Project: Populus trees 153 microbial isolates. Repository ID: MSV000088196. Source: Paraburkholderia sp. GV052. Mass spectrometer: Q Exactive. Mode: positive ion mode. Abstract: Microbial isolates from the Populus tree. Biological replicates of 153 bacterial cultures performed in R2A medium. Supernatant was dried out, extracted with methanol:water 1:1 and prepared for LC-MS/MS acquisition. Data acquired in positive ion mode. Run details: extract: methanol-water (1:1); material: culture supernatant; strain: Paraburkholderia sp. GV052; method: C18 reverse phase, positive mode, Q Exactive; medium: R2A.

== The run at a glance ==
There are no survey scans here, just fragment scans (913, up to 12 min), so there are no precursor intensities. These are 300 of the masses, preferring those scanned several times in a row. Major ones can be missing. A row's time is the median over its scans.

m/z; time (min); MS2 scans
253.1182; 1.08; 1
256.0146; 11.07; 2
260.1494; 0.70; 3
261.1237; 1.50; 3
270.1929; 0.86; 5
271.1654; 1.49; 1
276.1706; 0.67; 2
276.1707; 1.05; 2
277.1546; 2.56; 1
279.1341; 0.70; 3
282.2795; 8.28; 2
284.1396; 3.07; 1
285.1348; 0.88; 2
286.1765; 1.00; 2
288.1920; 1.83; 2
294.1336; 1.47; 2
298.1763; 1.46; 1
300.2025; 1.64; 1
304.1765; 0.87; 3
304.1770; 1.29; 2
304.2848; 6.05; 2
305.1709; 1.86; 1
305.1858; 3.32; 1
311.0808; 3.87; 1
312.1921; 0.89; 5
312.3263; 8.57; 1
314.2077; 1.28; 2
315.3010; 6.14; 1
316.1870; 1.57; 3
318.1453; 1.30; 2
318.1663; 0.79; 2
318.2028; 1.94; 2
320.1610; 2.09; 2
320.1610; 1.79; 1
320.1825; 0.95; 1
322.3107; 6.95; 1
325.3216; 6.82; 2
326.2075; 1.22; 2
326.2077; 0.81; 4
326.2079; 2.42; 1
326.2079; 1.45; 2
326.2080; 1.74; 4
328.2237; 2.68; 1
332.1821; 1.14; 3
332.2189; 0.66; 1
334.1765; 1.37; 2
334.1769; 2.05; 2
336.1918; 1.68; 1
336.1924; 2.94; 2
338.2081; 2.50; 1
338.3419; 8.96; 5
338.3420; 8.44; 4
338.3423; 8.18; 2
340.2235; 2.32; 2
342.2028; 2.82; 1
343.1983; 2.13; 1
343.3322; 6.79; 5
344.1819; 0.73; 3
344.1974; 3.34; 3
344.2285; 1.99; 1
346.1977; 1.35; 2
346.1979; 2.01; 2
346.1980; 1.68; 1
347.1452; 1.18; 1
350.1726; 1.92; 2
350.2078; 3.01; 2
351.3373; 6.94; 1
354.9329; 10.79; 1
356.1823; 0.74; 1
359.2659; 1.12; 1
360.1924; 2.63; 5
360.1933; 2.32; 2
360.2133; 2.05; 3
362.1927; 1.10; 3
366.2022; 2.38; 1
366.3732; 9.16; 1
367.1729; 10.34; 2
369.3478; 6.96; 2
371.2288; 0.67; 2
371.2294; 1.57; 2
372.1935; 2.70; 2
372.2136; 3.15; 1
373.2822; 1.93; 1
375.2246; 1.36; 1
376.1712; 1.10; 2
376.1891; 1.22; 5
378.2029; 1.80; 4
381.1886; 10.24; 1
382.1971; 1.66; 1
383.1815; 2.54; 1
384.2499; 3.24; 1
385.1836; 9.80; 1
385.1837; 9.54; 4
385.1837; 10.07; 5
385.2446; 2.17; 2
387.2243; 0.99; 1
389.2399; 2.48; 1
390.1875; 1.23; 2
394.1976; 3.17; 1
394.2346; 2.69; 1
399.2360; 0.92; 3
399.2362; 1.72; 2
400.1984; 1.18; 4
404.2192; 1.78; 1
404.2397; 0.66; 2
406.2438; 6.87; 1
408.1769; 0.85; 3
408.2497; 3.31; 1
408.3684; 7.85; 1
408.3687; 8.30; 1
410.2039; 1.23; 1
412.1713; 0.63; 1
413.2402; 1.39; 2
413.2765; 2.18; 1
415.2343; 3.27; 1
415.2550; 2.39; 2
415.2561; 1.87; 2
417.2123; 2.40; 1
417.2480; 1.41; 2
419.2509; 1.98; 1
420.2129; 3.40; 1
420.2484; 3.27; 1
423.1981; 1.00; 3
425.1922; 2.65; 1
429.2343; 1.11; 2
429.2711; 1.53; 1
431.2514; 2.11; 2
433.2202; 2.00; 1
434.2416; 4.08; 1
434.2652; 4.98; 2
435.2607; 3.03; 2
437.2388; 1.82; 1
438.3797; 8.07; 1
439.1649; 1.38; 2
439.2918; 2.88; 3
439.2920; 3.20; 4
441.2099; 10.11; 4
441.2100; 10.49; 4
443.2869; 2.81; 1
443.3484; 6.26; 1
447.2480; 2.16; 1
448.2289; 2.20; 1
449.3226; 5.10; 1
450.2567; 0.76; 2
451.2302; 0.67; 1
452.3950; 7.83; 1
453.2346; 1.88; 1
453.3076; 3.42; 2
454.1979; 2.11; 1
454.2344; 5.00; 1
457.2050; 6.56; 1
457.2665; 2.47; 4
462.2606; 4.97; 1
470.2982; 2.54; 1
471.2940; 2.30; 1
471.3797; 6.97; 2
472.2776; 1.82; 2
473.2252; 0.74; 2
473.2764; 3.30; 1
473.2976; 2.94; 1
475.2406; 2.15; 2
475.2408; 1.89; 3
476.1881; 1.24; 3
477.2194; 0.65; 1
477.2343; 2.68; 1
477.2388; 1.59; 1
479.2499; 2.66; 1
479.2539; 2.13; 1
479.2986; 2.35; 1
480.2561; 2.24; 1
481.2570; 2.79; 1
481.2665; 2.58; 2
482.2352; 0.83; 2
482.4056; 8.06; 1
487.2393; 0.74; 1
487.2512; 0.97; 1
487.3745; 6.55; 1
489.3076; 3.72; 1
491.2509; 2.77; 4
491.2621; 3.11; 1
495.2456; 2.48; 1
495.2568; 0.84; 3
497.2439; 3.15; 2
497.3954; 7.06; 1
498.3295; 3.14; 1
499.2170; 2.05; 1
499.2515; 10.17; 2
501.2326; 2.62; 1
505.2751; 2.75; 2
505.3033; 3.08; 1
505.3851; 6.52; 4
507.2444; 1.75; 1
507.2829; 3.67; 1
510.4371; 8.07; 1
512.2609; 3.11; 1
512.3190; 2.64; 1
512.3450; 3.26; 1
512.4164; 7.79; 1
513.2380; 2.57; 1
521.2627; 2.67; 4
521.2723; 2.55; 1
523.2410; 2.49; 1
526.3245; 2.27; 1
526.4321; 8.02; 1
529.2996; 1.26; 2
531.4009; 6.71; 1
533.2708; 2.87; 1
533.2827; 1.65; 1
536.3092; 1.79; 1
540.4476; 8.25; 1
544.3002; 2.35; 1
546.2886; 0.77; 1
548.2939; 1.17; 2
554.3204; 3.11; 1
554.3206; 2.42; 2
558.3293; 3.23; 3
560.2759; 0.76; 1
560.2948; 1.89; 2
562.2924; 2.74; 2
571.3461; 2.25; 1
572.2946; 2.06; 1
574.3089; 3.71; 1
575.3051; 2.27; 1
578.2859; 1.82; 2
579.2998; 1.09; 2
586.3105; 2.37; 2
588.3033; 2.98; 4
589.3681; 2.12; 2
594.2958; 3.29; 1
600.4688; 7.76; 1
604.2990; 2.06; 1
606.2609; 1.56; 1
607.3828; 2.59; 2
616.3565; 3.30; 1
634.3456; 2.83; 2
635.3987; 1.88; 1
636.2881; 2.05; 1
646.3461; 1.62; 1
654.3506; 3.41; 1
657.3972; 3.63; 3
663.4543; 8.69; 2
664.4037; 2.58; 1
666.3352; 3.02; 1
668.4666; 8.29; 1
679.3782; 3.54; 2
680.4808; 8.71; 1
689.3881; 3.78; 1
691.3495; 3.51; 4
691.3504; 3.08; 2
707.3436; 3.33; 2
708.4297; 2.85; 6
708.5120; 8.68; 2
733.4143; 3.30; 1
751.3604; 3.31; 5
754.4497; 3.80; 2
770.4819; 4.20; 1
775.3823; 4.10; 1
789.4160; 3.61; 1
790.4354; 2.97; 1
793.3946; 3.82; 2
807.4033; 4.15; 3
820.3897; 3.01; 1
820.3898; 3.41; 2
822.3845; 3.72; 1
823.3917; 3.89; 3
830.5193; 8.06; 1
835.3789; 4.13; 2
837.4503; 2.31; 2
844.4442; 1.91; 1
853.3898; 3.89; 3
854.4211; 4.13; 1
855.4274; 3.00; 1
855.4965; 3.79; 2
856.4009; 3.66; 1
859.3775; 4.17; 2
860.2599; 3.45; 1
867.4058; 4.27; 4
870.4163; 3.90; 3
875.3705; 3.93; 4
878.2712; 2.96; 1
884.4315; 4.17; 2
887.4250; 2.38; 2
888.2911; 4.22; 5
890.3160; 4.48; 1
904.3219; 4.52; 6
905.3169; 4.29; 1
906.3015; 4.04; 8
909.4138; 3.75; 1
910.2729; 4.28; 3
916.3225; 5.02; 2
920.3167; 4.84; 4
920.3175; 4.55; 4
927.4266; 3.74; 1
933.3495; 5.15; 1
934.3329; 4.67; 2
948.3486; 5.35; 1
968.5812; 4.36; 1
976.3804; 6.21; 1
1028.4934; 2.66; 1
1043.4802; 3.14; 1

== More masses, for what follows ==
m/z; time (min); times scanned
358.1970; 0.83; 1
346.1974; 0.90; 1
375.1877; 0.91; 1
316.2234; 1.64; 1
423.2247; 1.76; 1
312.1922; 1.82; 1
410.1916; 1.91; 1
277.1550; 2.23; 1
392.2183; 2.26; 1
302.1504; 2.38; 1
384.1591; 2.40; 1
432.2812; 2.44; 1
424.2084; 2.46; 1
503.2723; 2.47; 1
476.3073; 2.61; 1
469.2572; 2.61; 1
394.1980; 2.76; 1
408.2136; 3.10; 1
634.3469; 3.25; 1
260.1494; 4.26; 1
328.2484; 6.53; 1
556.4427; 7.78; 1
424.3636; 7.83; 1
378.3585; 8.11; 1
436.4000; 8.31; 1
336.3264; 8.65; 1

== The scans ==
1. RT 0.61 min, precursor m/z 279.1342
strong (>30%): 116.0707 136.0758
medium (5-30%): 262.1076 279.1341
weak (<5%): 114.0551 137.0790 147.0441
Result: [M+H]+ of tyrosyl-proline (C14H18N2O4); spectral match. C1CCC(C(=O)O)N1C(=O)C(N)Cc1ccc(O)cc1. Class: Organic acids and derivatives / Carboxylic acids and derivatives.
Peak formulas, by exact mass:
114.0551 = C5H8NO2+
116.0707 = C5H10NO2+
136.0758 = C8H10NO+ tyrosine immonium
147.0441 = C9H7O2+
262.1076 = C14H16NO4+ (loss of NH3)
279.1341 = C14H19N2O4+ (precursor)

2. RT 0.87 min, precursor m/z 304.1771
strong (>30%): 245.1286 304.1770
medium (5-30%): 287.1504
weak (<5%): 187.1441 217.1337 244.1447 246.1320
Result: [M+H]+ of C15H21N5O2; probably N=C(N)NCCCC1NC(=O)C(Cc2ccccc2)NC1=O or a near isomer. Likely class: Carboxylic acids and derivatives.
Peak formulas, by exact mass:
187.1441 = C9H19N2O2+
217.1337 = C13H17N2O+ (loss of C2H5N3O)
244.1447 = C14H18N3O+ (loss of CH4N2O)
245.1286 = C14H17N2O2+ (loss of CH5N3)
287.1504 = C15H19N4O2+ (loss of NH3)
304.1770 = C15H22N5O2+ (precursor)

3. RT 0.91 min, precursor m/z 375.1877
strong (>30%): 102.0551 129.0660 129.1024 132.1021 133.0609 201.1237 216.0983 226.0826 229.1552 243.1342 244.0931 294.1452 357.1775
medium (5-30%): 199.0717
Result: Tentatively Glu-Asn-Ile, CCC(C)C(NC(=O)C(CC(N)=O)NC(=O)C(N)CCC(=O)O)C(=O)O or a related isomer (C15H26N4O7, [M+H]+).
Peak formulas, by exact mass:
102.0551 = C4H8NO2+
129.0660 = C5H9N2O2+
132.1021 = C6H14NO2+
133.0609 = C4H9N2O3+
199.0717 = C8H11N2O4+
201.1237 = C9H17N2O3+
216.0983 = C8H14N3O4+
226.0826 = C9H12N3O4+
229.1552 = C11H21N2O3+
243.1342 = C11H19N2O4+
244.0931 = C9H14N3O5+
294.1452 = C14H20N3O4+
357.1775 = C15H25N4O6+ (loss of H2O)

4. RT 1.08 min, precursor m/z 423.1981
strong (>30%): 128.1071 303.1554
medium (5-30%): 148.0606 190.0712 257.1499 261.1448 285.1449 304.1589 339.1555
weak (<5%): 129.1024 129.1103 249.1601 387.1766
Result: Tentatively N-Fructosyl isoleucylglutamate, CCC(C)C(NCC1(O)OCC(O)C(O)C1O)C(=O)NC(CCC(=O)O)C(=O)O or a related isomer (C17H30N2O10, [M+H]+).
Peak formulas, by exact mass:
128.1071 = C7H14NO+
148.0606 = C5H10NO4+
190.0712 = C7H12NO5+
249.1601 = C14H21N2O2+
257.1499 = C12H21N2O4+
261.1448 = C11H21N2O5+
285.1449 = C13H21N2O5+
303.1554 = C13H23N2O6+
339.1555 = C16H23N2O6+
387.1766 = C17H27N2O8+ (loss of 2 H2O)

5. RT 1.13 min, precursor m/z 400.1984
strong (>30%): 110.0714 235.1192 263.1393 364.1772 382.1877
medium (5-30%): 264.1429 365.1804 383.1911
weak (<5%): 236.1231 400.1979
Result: Tentatively NC(Cc1cnc[nH]1)C(=O)N1CCCC1C(=O)NC(Cc1ccccc1)C(=O)O or a related isomer (C20H25N5O4, [M+H]+). Likely class: Polypeptides.
Peak formulas, by exact mass:
110.0714 = C5H8N3+
235.1192 = C11H15N4O2+
263.1393 = C14H19N2O3+
364.1772 = C20H22N5O2+ (loss of 2 H2O)
382.1877 = C20H24N5O3+ (loss of H2O)
400.1979 = C20H26N5O4+ (precursor)

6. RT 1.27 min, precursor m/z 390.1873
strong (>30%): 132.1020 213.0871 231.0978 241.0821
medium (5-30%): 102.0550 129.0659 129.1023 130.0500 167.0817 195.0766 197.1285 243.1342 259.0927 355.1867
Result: Tentatively Glu-Ile-Glu, CCC(C)C(NC(=O)C(N)CCC(=O)O)C(=O)NC(CCC(=O)O)C(=O)O or a related isomer (C16H27N3O8, [M+H]+).
Peak formulas, by exact mass:
102.0550 = C4H8NO2+
129.0659 = C5H9N2O2+
130.0500 = C5H8NO3+
132.1020 = C6H14NO2+
167.0817 = C8H11N2O2+
195.0766 = C9H11N2O3+
197.1285 = C10H17N2O2+
213.0871 = C9H13N2O4+
231.0978 = C9H15N2O5+
241.0821 = C10H13N2O5+
243.1342 = C11H19N2O4+
259.0927 = C10H15N2O6+

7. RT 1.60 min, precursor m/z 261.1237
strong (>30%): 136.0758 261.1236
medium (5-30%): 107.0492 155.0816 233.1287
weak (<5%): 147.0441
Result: Formula C14H16N2O3, ion [M+H]+. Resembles cyclo(tyrosyl-prolyl) (O=C1C(Cc2ccc(O)cc2)N=C(O)C2CCCN12) but not peak for peak; possibly an isomer. Compound class: Carboxylic acids and derivatives.
Peak formulas, by exact mass:
107.0492 = C7H7O+
136.0758 = C8H10NO+
147.0441 = C9H7O2+
155.0816 = C7H11N2O2+
233.1287 = C13H17N2O2+ (loss of CO)
261.1236 = C14H17N2O3+ (precursor)

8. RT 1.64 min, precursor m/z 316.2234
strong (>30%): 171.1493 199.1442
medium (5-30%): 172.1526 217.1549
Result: [M+H]+ of C15H29N3O4; probably CC(C)C(N)C(=O)NC(C(=O)NC(C(=O)O)C(C)C)C(C)C or a near isomer.
Peak formulas, by exact mass:
171.1493 = C9H19N2O+
199.1442 = C10H19N2O2+
217.1549 = C10H21N2O3+ (loss of C5H9NO)

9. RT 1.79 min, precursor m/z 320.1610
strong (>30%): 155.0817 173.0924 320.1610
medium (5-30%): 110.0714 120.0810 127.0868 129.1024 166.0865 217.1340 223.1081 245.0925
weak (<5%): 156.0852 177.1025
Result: Tentatively Pro-Gly-Phe, O=C(CNC(=O)C1CCCN1)NC(Cc1ccccc1)C(=O)O or a related isomer (C16H21N3O4, [M+H]+). Likely class: Polypeptides.
Peak formulas, by exact mass:
110.0714 = C5H8N3+
127.0868 = C6H11N2O+
155.0817 = C7H11N2O2+
166.0865 = C9H12NO2+
173.0924 = C7H13N2O3+
177.1025 = C10H13N2O+
217.1340 = C13H17N2O+
223.1081 = C11H15N2O3+ (loss of C5H7NO)
245.0925 = C13H13N2O3+ (loss of C3H9NO)
320.1610 = C16H22N3O4+ (precursor)

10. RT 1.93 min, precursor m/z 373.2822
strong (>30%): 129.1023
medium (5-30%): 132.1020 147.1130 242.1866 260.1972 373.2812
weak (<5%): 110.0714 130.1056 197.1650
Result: Tentatively Lys-Ile-Leu, CCC(C)C(NC(=O)C(N)CCCCN)C(=O)NC(CC(C)C)C(=O)O or a related isomer (C18H36N4O4, [M+H]+). Likely class: Polypeptides.
Peak formulas, by exact mass:
110.0714 = C5H8N3+
132.1020 = C6H14NO2+
147.1130 = C6H15N2O2+
197.1650 = C11H21N2O+
242.1866 = C12H24N3O2+
260.1972 = C12H26N3O3+
373.2812 = C18H37N4O4+ (precursor)

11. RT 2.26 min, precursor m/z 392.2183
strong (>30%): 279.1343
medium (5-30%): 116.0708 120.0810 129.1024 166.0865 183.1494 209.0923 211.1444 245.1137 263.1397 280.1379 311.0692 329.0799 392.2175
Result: Tentatively Ile-Pro-Tyr, CCC(C)C(N)C(=O)N1CCCC1C(=O)NC(Cc1ccc(O)cc1)C(=O)O or a related isomer (C20H29N3O5, [M+H]+).
Peak formulas, by exact mass:
116.0708 = C5H10NO2+
166.0865 = C9H12NO2+
183.1494 = C10H19N2O+
209.0923 = C10H13N2O3+
211.1444 = C11H19N2O2+
245.1137 = C10H17N2O5+
263.1397 = C14H19N2O3+
279.1343 = C14H19N2O4+
392.2175 = C20H30N3O5+ (precursor)

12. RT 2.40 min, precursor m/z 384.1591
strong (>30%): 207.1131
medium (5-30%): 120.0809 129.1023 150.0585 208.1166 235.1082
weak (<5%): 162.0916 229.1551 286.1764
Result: [M+H]+ of C17H25N3O5S; probably Ser-Phe-Met, CSCCC(NC(=O)C(Cc1ccccc1)NC(=O)C(N)CO)C(=O)O or a near isomer. Likely class: Polypeptides.
Peak formulas, by exact mass:
150.0585 = C5H12NO2S+
162.0916 = C10H12NO+
207.1131 = C11H15N2O2+
229.1551 = C11H21N2O3+
235.1082 = C12H15N2O3+
286.1764 = C13H24N3O4+ (loss of C4H2OS)

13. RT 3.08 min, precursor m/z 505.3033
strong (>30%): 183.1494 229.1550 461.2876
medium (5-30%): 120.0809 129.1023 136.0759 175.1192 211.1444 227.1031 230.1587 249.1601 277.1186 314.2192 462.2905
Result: Tentatively Neuromedin N (1-4), CCC(C)C(N)C(=O)N1CCCC1C(=O)NC(Cc1ccc(O)cc1)C(=O)NC(C(=O)O)C(C)CC or a related isomer (C26H40N4O6, [M+H]+). This scan alone may not settle the call.
Peak formulas, by exact mass:
136.0759 = C8H10NO+
175.1192 = C6H15N4O2+
183.1494 = C10H19N2O+
211.1444 = C11H19N2O2+
227.1031 = C10H15N2O4+
229.1550 = C11H21N2O3+
249.1601 = C14H21N2O2+
277.1186 = C14H17N2O4+
461.2876 = C25H39N3O5+•

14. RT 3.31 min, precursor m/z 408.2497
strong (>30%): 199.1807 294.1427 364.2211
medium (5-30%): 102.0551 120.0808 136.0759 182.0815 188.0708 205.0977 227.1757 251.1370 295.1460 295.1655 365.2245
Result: Tentatively Ile-Leu-Tyr, CCC(C)C(N)C(=O)NC(CC(C)C)C(=O)NC(Cc1ccc(O)cc1)C(=O)O or a related isomer (C21H33N3O5, [M+H]+).
Peak formulas, by exact mass:
102.0551 = C4H8NO2+
136.0759 = C8H10NO+
182.0815 = C9H12NO3+
188.0708 = C11H10NO2+
199.1807 = C11H23N2O+
205.0977 = C11H13N2O2+
227.1757 = C12H23N2O2+
295.1655 = C15H23N2O4+

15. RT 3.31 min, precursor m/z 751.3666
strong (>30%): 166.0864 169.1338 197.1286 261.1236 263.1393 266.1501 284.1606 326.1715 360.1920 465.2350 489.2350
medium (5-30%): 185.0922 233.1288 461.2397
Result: [M+H]+ of C38H50N6O10; probably CC(C)C(NC(=O)C1CCCN1C(=O)C(N)Cc1ccc(O)cc1)C(=O)NC(CCC(=O)O)C(=O)N1CCCC1C(=O)NC(Cc1ccccc1)C(=O)O or a near isomer. Likely class: Carboxylic acids and derivatives.
Peak formulas, by exact mass:
166.0864 = C9H12NO2+
169.1338 = C9H17N2O+
185.0922 = C8H13N2O3+
197.1286 = C10H17N2O2+
233.1288 = C13H17N2O2+
261.1236 = C14H17N2O3+
263.1393 = C14H19N2O3+
266.1501 = C13H20N3O3+
284.1606 = C13H22N3O4+
326.1715 = C15H24N3O5+
360.1920 = C19H26N3O4+
465.2350 = C22H33N4O7+
489.2350 = C24H33N4O7+

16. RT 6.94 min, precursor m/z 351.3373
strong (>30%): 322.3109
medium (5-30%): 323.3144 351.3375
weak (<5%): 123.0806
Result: A weak lead: FA 19:2 amide of 1,3-diaminopropane, C22H42N2O, [M+H]+.
Peak formulas, by exact mass:
123.0806 = C8H11O+
322.3109 = C21H40NO+ (loss of CH3N)
351.3375 = C22H43N2O+ (precursor)

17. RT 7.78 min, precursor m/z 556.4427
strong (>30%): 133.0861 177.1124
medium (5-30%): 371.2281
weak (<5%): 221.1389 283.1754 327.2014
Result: Tentatively Octaethylene glycol monododecyl ether, CCCCCCCCCCCCOCCOCCOCCOCCOCCOCCOCCOCCO or a related isomer (C28H58O9, [M+NH4]+). Likely class: Organooxygen compounds.
Peak formulas, by exact mass:
133.0861 = C6H13O3+
177.1124 = C8H17O4+
221.1389 = C10H21O5+
283.1754 = C12H27O7+
327.2014 = C14H31O8+
371.2281 = C16H35O9+

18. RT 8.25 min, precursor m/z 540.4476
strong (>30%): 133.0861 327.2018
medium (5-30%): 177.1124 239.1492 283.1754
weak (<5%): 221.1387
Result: Tentatively CCCCCCCCCCCCCCOCCOCCOCCOCCOCCOCCOCCO or a related isomer (C28H58O8, [M+NH4]+). Likely class: Organooxygen compounds.
Peak formulas, by exact mass:
239.1492 = C10H23O6+
283.1754 = C12H27O7+
327.2018 = C14H31O8+

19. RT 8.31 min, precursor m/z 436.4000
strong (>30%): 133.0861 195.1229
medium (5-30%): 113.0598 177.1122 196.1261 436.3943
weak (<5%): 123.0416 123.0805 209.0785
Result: Tentatively 2-[2-[2-(2-hexadecoxyethoxy)ethoxy]ethoxy]ethanol, CCCCCCCCCCCCCCCCOCCOCCOCCOCCO or a related isomer (C24H50O5, [M+NH4]+). Likely class: Organooxygen compounds.
Peak formulas, by exact mass:
113.0598 = C6H9O2+
123.0805 = C8H11O+
195.1229 = C8H19O5+

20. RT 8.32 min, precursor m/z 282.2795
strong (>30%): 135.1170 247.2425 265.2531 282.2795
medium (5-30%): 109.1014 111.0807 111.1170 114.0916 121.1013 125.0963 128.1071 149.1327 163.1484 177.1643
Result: A weak lead: FA 18:1 amide, C18H35NO, [M+H]+.
Peak formulas, by exact mass:
109.1014 = C8H13+
111.0807 = C7H11O+
111.1170 = C8H15+
114.0916 = C6H12NO+
121.1013 = C9H13+
125.0963 = C8H13O+
128.1071 = C7H14NO+
135.1170 = C10H15+
149.1327 = C11H17+
247.2425 = C18H31+ (loss of H2O + NH3)
265.2531 = C18H33O+ (loss of NH3)
282.2795 = C18H36NO+ (precursor)

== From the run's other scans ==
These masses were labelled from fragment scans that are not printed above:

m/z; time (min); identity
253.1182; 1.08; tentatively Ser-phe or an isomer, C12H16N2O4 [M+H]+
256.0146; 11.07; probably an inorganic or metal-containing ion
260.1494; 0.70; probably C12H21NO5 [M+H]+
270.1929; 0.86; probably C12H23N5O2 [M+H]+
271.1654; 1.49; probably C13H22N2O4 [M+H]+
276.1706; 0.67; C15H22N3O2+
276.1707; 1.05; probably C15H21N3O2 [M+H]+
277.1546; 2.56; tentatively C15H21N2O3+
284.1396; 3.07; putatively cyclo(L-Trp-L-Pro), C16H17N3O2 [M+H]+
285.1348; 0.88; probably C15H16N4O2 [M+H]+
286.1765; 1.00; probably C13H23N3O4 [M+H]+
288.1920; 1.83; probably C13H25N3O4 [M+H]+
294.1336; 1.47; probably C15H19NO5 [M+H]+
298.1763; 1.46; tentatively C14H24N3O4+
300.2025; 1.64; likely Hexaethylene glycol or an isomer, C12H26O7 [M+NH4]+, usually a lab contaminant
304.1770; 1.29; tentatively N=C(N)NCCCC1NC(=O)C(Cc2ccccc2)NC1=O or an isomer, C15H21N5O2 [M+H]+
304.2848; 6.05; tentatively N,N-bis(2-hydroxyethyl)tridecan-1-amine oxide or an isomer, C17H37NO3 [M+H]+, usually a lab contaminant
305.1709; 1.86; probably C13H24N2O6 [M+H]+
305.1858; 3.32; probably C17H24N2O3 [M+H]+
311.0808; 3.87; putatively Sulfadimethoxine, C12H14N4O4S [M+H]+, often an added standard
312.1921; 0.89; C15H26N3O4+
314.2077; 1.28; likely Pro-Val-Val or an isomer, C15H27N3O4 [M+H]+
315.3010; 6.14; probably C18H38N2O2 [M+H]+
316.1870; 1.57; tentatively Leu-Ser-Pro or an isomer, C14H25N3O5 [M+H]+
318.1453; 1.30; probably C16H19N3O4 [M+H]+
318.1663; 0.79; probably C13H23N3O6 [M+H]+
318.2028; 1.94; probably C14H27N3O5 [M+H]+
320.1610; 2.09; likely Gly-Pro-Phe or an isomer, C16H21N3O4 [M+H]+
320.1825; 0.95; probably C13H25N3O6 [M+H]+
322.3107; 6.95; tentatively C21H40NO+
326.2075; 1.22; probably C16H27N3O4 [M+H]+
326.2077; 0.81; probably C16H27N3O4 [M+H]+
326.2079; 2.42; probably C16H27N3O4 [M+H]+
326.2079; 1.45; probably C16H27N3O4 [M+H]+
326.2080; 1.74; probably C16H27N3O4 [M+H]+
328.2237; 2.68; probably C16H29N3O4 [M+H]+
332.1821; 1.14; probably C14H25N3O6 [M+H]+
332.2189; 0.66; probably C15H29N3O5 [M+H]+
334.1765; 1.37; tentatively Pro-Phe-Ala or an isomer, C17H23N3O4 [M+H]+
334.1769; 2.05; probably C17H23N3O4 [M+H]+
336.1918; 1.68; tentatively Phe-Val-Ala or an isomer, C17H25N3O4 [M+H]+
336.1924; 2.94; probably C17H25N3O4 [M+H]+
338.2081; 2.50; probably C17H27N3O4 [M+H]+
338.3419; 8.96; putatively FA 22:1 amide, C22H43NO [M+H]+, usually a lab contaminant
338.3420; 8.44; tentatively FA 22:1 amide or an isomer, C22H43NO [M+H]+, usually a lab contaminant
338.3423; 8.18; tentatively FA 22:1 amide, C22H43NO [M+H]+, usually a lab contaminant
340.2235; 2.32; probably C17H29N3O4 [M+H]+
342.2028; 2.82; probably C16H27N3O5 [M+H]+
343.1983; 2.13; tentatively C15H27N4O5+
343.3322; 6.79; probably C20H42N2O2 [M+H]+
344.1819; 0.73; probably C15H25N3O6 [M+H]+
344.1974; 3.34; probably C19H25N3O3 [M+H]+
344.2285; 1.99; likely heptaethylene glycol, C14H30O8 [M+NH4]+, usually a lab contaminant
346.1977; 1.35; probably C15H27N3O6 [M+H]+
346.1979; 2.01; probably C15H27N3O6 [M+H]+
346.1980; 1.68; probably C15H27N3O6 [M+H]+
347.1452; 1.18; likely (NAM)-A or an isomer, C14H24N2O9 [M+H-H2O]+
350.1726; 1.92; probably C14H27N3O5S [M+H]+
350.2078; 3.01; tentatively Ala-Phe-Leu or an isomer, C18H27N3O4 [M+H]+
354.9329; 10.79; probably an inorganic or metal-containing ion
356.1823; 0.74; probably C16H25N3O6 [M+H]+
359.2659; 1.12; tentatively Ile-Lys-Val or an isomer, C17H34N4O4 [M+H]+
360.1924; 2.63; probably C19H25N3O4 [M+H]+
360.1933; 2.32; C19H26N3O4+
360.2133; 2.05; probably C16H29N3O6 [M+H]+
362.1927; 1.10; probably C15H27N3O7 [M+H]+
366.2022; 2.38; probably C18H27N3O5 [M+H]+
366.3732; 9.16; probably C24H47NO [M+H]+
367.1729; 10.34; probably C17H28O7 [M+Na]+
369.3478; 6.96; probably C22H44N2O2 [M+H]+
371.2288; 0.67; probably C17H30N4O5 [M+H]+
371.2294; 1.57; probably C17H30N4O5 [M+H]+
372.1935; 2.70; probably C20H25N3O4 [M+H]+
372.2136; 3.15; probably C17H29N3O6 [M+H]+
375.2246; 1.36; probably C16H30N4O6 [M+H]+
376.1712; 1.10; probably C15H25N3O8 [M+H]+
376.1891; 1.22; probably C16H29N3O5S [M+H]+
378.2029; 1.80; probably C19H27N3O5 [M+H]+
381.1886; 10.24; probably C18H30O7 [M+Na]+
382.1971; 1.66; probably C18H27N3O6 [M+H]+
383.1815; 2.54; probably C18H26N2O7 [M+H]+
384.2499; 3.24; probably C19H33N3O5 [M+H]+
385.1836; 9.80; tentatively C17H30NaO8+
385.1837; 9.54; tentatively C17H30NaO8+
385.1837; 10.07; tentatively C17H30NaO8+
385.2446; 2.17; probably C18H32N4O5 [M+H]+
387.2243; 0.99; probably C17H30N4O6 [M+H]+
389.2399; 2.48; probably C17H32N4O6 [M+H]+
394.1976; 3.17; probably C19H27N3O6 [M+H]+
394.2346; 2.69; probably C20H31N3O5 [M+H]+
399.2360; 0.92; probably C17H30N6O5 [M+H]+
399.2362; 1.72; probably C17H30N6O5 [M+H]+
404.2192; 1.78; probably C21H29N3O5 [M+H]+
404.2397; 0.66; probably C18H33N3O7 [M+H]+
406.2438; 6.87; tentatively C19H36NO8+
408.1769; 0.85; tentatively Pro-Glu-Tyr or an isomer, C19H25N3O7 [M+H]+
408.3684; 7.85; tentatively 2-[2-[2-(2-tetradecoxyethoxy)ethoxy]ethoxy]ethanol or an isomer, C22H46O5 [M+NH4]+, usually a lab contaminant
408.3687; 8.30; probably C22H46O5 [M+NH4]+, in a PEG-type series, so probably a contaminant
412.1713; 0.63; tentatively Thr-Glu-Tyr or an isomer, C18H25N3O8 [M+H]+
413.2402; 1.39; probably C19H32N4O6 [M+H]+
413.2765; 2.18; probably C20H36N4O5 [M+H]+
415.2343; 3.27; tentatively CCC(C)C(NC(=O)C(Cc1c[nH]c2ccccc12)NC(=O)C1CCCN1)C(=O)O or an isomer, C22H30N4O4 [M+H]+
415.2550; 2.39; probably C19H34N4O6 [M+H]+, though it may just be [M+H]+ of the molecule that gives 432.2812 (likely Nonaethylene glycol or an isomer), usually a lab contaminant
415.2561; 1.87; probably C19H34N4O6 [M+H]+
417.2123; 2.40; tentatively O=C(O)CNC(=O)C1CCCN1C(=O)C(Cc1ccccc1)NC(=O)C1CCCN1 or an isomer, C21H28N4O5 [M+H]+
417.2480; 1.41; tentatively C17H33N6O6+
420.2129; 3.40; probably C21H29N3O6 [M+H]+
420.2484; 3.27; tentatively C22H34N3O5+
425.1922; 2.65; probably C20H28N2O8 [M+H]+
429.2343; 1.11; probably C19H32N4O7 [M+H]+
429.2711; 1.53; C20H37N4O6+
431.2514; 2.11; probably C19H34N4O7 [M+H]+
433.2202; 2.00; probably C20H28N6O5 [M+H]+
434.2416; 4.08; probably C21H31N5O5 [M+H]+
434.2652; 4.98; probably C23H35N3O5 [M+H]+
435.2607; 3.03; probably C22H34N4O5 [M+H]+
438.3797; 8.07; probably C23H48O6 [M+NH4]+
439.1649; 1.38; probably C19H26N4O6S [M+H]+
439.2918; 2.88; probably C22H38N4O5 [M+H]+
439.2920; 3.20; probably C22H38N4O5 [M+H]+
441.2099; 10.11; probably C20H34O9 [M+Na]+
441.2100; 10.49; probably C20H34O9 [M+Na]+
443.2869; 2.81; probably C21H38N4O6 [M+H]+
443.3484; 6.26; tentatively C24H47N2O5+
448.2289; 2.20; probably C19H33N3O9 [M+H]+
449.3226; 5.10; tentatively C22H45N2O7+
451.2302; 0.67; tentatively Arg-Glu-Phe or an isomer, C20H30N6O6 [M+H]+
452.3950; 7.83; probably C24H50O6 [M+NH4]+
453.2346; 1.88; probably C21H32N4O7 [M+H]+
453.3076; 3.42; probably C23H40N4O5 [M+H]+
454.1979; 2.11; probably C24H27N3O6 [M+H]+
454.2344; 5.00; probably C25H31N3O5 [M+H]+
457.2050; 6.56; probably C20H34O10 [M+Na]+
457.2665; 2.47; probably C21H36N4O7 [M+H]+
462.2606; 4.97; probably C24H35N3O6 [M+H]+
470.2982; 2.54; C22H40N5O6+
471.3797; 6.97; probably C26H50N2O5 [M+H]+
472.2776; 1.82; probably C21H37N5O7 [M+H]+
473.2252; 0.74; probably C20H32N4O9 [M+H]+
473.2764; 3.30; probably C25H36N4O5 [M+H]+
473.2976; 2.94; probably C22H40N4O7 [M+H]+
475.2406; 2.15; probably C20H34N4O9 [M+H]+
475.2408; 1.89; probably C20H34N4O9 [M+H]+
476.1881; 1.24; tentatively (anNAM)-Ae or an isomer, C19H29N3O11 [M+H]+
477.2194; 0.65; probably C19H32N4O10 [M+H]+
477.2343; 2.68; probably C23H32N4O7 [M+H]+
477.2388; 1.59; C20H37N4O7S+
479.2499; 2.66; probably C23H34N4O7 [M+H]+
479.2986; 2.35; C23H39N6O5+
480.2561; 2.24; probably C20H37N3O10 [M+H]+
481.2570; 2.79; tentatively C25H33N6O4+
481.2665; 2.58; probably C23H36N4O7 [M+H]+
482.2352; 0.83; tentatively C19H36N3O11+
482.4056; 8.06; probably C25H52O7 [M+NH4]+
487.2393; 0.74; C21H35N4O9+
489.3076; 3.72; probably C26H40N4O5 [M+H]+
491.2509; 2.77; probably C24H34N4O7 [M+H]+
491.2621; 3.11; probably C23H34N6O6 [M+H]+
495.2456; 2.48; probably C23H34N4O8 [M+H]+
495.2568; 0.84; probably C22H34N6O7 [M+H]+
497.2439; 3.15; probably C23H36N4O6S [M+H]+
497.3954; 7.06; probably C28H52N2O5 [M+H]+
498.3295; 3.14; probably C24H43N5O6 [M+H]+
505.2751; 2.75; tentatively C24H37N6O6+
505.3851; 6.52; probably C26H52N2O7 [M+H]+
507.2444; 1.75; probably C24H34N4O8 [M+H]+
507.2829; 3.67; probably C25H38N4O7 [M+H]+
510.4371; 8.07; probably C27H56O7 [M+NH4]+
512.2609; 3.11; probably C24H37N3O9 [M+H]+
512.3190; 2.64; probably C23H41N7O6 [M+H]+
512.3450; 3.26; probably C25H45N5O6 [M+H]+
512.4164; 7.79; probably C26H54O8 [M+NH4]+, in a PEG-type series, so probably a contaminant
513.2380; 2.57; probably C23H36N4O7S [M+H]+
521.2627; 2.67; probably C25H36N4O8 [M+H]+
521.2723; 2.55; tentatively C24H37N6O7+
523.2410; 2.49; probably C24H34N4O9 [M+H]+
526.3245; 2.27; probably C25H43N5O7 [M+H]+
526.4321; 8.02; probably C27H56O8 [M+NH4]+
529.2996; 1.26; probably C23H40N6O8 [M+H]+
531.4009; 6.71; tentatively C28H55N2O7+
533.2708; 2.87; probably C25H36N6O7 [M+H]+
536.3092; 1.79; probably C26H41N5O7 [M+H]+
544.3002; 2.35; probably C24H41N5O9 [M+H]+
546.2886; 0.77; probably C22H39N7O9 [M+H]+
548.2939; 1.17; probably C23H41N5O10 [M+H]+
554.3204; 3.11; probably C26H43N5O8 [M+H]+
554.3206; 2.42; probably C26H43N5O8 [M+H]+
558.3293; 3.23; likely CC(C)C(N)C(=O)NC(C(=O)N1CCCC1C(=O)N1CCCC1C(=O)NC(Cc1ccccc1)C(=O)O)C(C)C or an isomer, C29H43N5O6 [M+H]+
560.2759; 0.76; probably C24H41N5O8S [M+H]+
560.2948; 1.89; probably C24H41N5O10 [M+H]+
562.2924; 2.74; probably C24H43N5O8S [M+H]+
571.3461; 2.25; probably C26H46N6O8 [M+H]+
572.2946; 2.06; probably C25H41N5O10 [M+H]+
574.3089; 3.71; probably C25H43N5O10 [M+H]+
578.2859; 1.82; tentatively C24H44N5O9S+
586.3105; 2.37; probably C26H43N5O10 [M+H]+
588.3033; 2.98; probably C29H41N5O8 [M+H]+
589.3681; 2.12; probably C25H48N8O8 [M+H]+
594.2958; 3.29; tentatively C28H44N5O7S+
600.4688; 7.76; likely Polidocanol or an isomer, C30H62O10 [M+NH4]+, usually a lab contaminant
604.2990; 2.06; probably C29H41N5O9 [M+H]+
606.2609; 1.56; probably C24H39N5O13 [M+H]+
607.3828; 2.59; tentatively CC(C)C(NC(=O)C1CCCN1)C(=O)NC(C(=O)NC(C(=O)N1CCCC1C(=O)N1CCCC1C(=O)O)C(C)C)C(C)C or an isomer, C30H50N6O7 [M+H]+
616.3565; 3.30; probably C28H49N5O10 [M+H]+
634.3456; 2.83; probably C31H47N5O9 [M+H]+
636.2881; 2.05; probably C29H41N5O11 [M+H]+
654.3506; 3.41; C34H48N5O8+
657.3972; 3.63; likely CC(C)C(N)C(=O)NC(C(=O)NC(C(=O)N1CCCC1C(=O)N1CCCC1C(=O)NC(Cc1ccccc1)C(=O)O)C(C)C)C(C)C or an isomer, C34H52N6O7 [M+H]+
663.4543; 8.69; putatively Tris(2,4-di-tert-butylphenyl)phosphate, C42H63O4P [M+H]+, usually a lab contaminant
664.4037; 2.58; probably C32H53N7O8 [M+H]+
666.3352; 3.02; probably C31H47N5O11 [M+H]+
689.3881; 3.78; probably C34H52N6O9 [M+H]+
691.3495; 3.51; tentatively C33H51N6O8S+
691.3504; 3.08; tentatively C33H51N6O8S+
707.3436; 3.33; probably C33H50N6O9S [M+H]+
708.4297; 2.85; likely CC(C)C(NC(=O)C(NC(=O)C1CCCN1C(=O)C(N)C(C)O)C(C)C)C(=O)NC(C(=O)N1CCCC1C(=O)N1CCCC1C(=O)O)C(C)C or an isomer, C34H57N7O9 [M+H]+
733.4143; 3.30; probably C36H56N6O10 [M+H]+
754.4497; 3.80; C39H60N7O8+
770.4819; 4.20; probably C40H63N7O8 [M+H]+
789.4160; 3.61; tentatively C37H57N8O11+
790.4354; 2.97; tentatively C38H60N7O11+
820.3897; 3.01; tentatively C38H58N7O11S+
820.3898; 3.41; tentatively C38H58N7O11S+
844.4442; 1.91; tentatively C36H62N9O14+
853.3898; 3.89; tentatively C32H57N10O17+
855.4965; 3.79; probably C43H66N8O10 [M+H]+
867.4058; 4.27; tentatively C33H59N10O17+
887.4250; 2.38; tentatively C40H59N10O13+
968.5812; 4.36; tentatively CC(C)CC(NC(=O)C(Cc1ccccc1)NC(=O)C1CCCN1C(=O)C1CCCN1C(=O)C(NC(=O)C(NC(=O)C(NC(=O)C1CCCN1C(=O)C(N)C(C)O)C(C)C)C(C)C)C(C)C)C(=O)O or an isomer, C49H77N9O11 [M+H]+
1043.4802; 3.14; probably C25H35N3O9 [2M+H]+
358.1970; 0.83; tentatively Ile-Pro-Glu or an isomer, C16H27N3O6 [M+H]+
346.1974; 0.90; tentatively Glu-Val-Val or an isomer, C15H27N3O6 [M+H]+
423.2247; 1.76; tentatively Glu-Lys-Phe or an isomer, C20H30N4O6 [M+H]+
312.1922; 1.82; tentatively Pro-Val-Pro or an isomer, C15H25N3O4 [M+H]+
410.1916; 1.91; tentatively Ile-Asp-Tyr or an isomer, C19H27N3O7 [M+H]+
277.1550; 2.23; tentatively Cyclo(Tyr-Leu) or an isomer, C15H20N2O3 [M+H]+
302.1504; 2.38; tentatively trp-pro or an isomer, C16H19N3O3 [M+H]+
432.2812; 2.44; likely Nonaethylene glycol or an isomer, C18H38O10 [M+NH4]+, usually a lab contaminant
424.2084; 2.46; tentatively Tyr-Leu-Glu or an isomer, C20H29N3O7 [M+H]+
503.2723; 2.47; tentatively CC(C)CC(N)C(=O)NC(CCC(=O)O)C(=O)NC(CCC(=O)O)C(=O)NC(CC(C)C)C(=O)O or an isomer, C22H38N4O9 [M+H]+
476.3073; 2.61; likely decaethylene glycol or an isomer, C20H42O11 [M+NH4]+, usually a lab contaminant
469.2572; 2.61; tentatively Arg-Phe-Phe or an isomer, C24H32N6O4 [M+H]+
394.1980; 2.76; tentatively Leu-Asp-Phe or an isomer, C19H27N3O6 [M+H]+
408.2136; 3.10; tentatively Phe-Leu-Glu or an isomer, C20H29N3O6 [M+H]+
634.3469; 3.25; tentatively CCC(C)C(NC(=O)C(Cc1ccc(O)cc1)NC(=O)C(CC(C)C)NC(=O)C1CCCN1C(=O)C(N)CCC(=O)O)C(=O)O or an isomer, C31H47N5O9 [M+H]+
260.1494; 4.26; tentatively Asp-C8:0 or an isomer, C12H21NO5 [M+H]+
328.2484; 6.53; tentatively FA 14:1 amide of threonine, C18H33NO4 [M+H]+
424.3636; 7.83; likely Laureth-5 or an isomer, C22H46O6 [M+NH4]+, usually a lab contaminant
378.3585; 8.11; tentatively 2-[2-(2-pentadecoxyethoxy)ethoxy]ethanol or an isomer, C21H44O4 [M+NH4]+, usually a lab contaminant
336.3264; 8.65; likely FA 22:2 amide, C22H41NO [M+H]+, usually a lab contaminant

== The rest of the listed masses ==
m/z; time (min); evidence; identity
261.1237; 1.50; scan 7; tentatively cyclo(tyrosyl-prolyl) or an isomer, C14H16N2O3 [M+H]+
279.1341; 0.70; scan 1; putatively tyrosyl-proline, C14H18N2O4 [M+H]+
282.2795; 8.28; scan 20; tentatively FA 18:1 amide, C18H35NO [M+H]+, usually a lab contaminant
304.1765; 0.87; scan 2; likely N=C(N)NCCCC1NC(=O)C(Cc2ccccc2)NC1=O or an isomer, C15H21N5O2 [M+H]+
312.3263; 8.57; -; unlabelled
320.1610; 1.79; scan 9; tentatively Pro-Gly-Phe or an isomer, C16H21N3O4 [M+H]+
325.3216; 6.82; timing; probably [M+H-H2O]+ of the molecule that gives 343.3322 (C20H42N2O2)
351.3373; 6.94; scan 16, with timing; tentatively FA 19:2 amide of 1,3-diaminopropane, C22H42N2O [M+H]+, though it may just be [M+H-H2O]+ of the molecule that gives 369.3478 (C22H44N2O2)
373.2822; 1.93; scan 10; tentatively Lys-Ile-Leu or an isomer, C18H36N4O4 [M+H]+
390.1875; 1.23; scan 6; tentatively Glu-Ile-Glu or an isomer, C16H27N3O8 [M+H]+
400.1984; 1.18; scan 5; tentatively NC(Cc1cnc[nH]1)C(=O)N1CCCC1C(=O)NC(Cc1ccccc1)C(=O)O or an isomer, C20H25N5O4 [M+H]+
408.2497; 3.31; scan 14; tentatively Ile-Leu-Tyr or an isomer, C21H33N3O5 [M+H]+
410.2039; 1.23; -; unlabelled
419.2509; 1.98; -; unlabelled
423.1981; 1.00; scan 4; tentatively N-Fructosyl isoleucylglutamate or an isomer, C17H30N2O10 [M+H]+
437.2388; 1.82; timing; probably [M+Na]+ of the molecule that gives 415.2561 (C19H34N4O6)
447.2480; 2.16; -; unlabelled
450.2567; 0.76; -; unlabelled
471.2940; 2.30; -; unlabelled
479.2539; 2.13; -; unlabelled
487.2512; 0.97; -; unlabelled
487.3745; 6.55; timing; probably [M+H-H2O]+ of the molecule that gives 505.3851 (C26H52N2O7)
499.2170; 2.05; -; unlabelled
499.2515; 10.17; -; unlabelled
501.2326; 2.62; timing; probably [M+Na]+ of the molecule that gives 479.2499 (C23H34N4O7)
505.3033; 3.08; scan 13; tentatively Neuromedin N (1-4) or an isomer, C26H40N4O6 [M+H]+
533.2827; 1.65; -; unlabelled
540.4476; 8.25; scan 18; tentatively CCCCCCCCCCCCCCOCCOCCOCCOCCOCCOCCOCCO or an isomer, C28H58O8 [M+NH4]+, usually a lab contaminant
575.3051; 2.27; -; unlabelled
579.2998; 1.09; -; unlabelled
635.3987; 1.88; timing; probably [2M+H]+ of the molecule that gives 318.2028 (C14H27N3O5)
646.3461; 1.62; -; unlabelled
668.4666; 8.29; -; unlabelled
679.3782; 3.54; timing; probably [M+Na]+ of the molecule that gives 657.3972 (C34H52N6O7)
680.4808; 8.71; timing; probably [M+NH4]+ of the molecule that gives 663.4543 (putatively Tris(2,4-di-tert-butylphenyl)phosphate), usually a lab contaminant
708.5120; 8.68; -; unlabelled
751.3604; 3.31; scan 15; likely CC(C)C(NC(=O)C1CCCN1C(=O)C(N)Cc1ccc(O)cc1)C(=O)NC(CCC(=O)O)C(=O)N1CCCC1C(=O)NC(Cc1ccccc1)C(=O)O or an isomer, C38H50N6O10 [M+H]+
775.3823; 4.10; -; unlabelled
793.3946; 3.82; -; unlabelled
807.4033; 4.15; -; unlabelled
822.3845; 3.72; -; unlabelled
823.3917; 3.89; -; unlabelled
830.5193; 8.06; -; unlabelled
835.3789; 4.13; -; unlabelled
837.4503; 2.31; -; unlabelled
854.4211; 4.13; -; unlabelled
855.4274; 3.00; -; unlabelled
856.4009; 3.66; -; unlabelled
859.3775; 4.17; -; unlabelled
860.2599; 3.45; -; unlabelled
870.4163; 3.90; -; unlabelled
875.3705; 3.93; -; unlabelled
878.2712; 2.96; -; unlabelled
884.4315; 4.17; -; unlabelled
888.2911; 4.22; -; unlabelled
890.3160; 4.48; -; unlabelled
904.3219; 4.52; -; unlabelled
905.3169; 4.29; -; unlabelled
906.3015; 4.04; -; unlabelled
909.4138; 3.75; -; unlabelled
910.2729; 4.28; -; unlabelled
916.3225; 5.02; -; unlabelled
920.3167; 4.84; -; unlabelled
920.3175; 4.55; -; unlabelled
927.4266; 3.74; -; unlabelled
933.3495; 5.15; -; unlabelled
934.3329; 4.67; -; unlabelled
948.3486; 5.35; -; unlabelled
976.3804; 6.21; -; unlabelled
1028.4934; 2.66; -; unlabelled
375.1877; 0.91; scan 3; tentatively Glu-Asn-Ile or an isomer, C15H26N4O7 [M+H]+
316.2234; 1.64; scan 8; likely CC(C)C(N)C(=O)NC(C(=O)NC(C(=O)O)C(C)C)C(C)C or an isomer, C15H29N3O4 [M+H]+
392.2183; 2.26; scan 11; tentatively Ile-Pro-Tyr or an isomer, C20H29N3O5 [M+H]+
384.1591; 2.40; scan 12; likely Ser-Phe-Met or an isomer, C17H25N3O5S [M+H]+
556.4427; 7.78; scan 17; tentatively Octaethylene glycol monododecyl ether or an isomer, C28H58O9 [M+NH4]+, usually a lab contaminant
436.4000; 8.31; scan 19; tentatively 2-[2-[2-(2-hexadecoxyethoxy)ethoxy]ethoxy]ethanol or an isomer, C24H50O5 [M+NH4]+, usually a lab contaminant

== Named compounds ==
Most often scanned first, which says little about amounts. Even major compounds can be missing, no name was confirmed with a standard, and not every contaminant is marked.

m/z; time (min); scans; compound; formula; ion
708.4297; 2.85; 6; likely CC(C)C(NC(=O)C(NC(=O)C1CCCN1C(=O)C(N)C(C)O)C(C)C)C(=O)NC(C(=O)N1CCCC1C(=O)N1CCCC1C(=O)O)C(C)C or an isomer; C34H57N7O9; [M+H]+
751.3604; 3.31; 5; likely CC(C)C(NC(=O)C1CCCN1C(=O)C(N)Cc1ccc(O)cc1)C(=O)NC(CCC(=O)O)C(=O)N1CCCC1C(=O)NC(Cc1ccccc1)C(=O)O or an isomer; C38H50N6O10; [M+H]+
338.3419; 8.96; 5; putatively FA 22:1 amide, usually a lab contaminant; C22H43NO; [M+H]+
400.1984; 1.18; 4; tentatively NC(Cc1cnc[nH]1)C(=O)N1CCCC1C(=O)NC(Cc1ccccc1)C(=O)O or an isomer; C20H25N5O4; [M+H]+
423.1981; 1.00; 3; tentatively N-Fructosyl isoleucylglutamate or an isomer; C17H30N2O10; [M+H]+
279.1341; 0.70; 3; putatively tyrosyl-proline; C14H18N2O4; [M+H]+
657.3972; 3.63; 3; likely CC(C)C(N)C(=O)NC(C(=O)NC(C(=O)N1CCCC1C(=O)N1CCCC1C(=O)NC(Cc1ccccc1)C(=O)O)C(C)C)C(C)C or an isomer; C34H52N6O7; [M+H]+
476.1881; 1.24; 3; tentatively (anNAM)-Ae or an isomer; C19H29N3O11; [M+H]+
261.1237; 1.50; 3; tentatively cyclo(tyrosyl-prolyl) or an isomer; C14H16N2O3; [M+H]+
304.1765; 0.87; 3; likely N=C(N)NCCCC1NC(=O)C(Cc2ccccc2)NC1=O or an isomer; C15H21N5O2; [M+H]+
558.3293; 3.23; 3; likely CC(C)C(N)C(=O)NC(C(=O)N1CCCC1C(=O)N1CCCC1C(=O)NC(Cc1ccccc1)C(=O)O)C(C)C or an isomer; C29H43N5O6; [M+H]+
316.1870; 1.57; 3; tentatively Leu-Ser-Pro or an isomer; C14H25N3O5; [M+H]+
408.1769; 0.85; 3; tentatively Pro-Glu-Tyr or an isomer; C19H25N3O7; [M+H]+
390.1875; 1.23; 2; tentatively Glu-Ile-Glu or an isomer; C16H27N3O8; [M+H]+
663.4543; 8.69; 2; putatively Tris(2,4-di-tert-butylphenyl)phosphate, usually a lab contaminant; C42H63O4P; [M+H]+
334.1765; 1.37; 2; tentatively Pro-Phe-Ala or an isomer; C17H23N3O4; [M+H]+
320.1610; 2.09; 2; likely Gly-Pro-Phe or an isomer; C16H21N3O4; [M+H]+
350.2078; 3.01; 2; tentatively Ala-Phe-Leu or an isomer; C18H27N3O4; [M+H]+
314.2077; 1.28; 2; likely Pro-Val-Val or an isomer; C15H27N3O4; [M+H]+
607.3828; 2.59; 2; tentatively CC(C)C(NC(=O)C1CCCN1)C(=O)NC(C(=O)NC(C(=O)N1CCCC1C(=O)N1CCCC1C(=O)O)C(C)C)C(C)C or an isomer; C30H50N6O7; [M+H]+
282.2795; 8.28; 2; tentatively FA 18:1 amide, usually a lab contaminant; C18H35NO; [M+H]+
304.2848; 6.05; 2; tentatively N,N-bis(2-hydroxyethyl)tridecan-1-amine oxide or an isomer, usually a lab contaminant; C17H37NO3; [M+H]+
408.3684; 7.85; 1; tentatively 2-[2-[2-(2-tetradecoxyethoxy)ethoxy]ethoxy]ethanol or an isomer, usually a lab contaminant; C22H46O5; [M+NH4]+
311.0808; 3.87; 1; putatively Sulfadimethoxine, often an added standard; C12H14N4O4S; [M+H]+
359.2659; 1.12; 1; tentatively Ile-Lys-Val or an isomer; C17H34N4O4; [M+H]+
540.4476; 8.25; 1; tentatively CCCCCCCCCCCCCCOCCOCCOCCOCCOCCOCCOCCO or an isomer, usually a lab contaminant; C28H58O8; [M+NH4]+
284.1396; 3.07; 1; putatively cyclo(L-Trp-L-Pro); C16H17N3O2; [M+H]+
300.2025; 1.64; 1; likely Hexaethylene glycol or an isomer, usually a lab contaminant; C12H26O7; [M+NH4]+
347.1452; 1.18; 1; likely (NAM)-A or an isomer; C14H24N2O9; [M+H-H2O]+
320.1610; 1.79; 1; tentatively Pro-Gly-Phe or an isomer; C16H21N3O4; [M+H]+
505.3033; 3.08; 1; tentatively Neuromedin N (1-4) or an isomer; C26H40N4O6; [M+H]+
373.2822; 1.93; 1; tentatively Lys-Ile-Leu or an isomer; C18H36N4O4; [M+H]+
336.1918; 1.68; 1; tentatively Phe-Val-Ala or an isomer; C17H25N3O4; [M+H]+
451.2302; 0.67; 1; tentatively Arg-Glu-Phe or an isomer; C20H30N6O6; [M+H]+
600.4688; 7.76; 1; likely Polidocanol or an isomer, usually a lab contaminant; C30H62O10; [M+NH4]+
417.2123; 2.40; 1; tentatively O=C(O)CNC(=O)C1CCCN1C(=O)C(Cc1ccccc1)NC(=O)C1CCCN1 or an isomer; C21H28N4O5; [M+H]+
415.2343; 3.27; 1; tentatively CCC(C)C(NC(=O)C(Cc1c[nH]c2ccccc12)NC(=O)C1CCCN1)C(=O)O or an isomer; C22H30N4O4; [M+H]+
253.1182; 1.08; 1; tentatively Ser-phe or an isomer; C12H16N2O4; [M+H]+
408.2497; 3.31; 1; tentatively Ile-Leu-Tyr or an isomer; C21H33N3O5; [M+H]+
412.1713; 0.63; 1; tentatively Thr-Glu-Tyr or an isomer; C18H25N3O8; [M+H]+
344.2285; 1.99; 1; likely heptaethylene glycol, usually a lab contaminant; C14H30O8; [M+NH4]+
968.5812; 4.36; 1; tentatively CC(C)CC(NC(=O)C(Cc1ccccc1)NC(=O)C1CCCN1C(=O)C1CCCN1C(=O)C(NC(=O)C(NC(=O)C(NC(=O)C1CCCN1C(=O)C(N)C(C)O)C(C)C)C(C)C)C(C)C)C(=O)O or an isomer; C49H77N9O11; [M+H]+
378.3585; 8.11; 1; tentatively 2-[2-(2-pentadecoxyethoxy)ethoxy]ethanol or an isomer, usually a lab contaminant; C21H44O4; [M+NH4]+
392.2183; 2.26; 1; tentatively Ile-Pro-Tyr or an isomer; C20H29N3O5; [M+H]+
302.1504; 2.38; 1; tentatively trp-pro or an isomer; C16H19N3O3; [M+H]+
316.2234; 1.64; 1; likely CC(C)C(N)C(=O)NC(C(=O)NC(C(=O)O)C(C)C)C(C)C or an isomer; C15H29N3O4; [M+H]+
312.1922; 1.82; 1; tentatively Pro-Val-Pro or an isomer; C15H25N3O4; [M+H]+
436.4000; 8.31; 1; tentatively 2-[2-[2-(2-hexadecoxyethoxy)ethoxy]ethoxy]ethanol or an isomer, usually a lab contaminant; C24H50O5; [M+NH4]+
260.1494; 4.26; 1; tentatively Asp-C8:0 or an isomer; C12H21NO5; [M+H]+
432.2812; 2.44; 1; likely Nonaethylene glycol or an isomer, usually a lab contaminant; C18H38O10; [M+NH4]+
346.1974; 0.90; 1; tentatively Glu-Val-Val or an isomer; C15H27N3O6; [M+H]+
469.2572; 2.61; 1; tentatively Arg-Phe-Phe or an isomer; C24H32N6O4; [M+H]+
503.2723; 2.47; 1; tentatively CC(C)CC(N)C(=O)NC(CCC(=O)O)C(=O)NC(CCC(=O)O)C(=O)NC(CC(C)C)C(=O)O or an isomer; C22H38N4O9; [M+H]+
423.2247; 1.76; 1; tentatively Glu-Lys-Phe or an isomer; C20H30N4O6; [M+H]+
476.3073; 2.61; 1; likely decaethylene glycol or an isomer, usually a lab contaminant; C20H42O11; [M+NH4]+
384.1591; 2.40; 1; likely Ser-Phe-Met or an isomer; C17H25N3O5S; [M+H]+
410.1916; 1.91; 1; tentatively Ile-Asp-Tyr or an isomer; C19H27N3O7; [M+H]+
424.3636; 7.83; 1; likely Laureth-5 or an isomer, usually a lab contaminant; C22H46O6; [M+NH4]+
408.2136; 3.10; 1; tentatively Phe-Leu-Glu or an isomer; C20H29N3O6; [M+H]+
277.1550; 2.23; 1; tentatively Cyclo(Tyr-Leu) or an isomer; C15H20N2O3; [M+H]+
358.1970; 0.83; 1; tentatively Ile-Pro-Glu or an isomer; C16H27N3O6; [M+H]+
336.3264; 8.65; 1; likely FA 22:2 amide, usually a lab contaminant; C22H41NO; [M+H]+
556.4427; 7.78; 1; tentatively Octaethylene glycol monododecyl ether or an isomer, usually a lab contaminant; C28H58O9; [M+NH4]+
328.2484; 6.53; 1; tentatively FA 14:1 amide of threonine; C18H33NO4; [M+H]+
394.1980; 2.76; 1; tentatively Leu-Asp-Phe or an isomer; C19H27N3O6; [M+H]+
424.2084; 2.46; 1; tentatively Tyr-Leu-Glu or an isomer; C20H29N3O7; [M+H]+
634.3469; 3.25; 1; tentatively CCC(C)C(NC(=O)C(Cc1ccc(O)cc1)NC(=O)C(CC(C)C)NC(=O)C1CCCN1C(=O)C(N)CCC(=O)O)C(=O)O or an isomer; C31H47N5O9; [M+H]+
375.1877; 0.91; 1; tentatively Glu-Asn-Ile or an isomer; C15H26N4O7; [M+H]+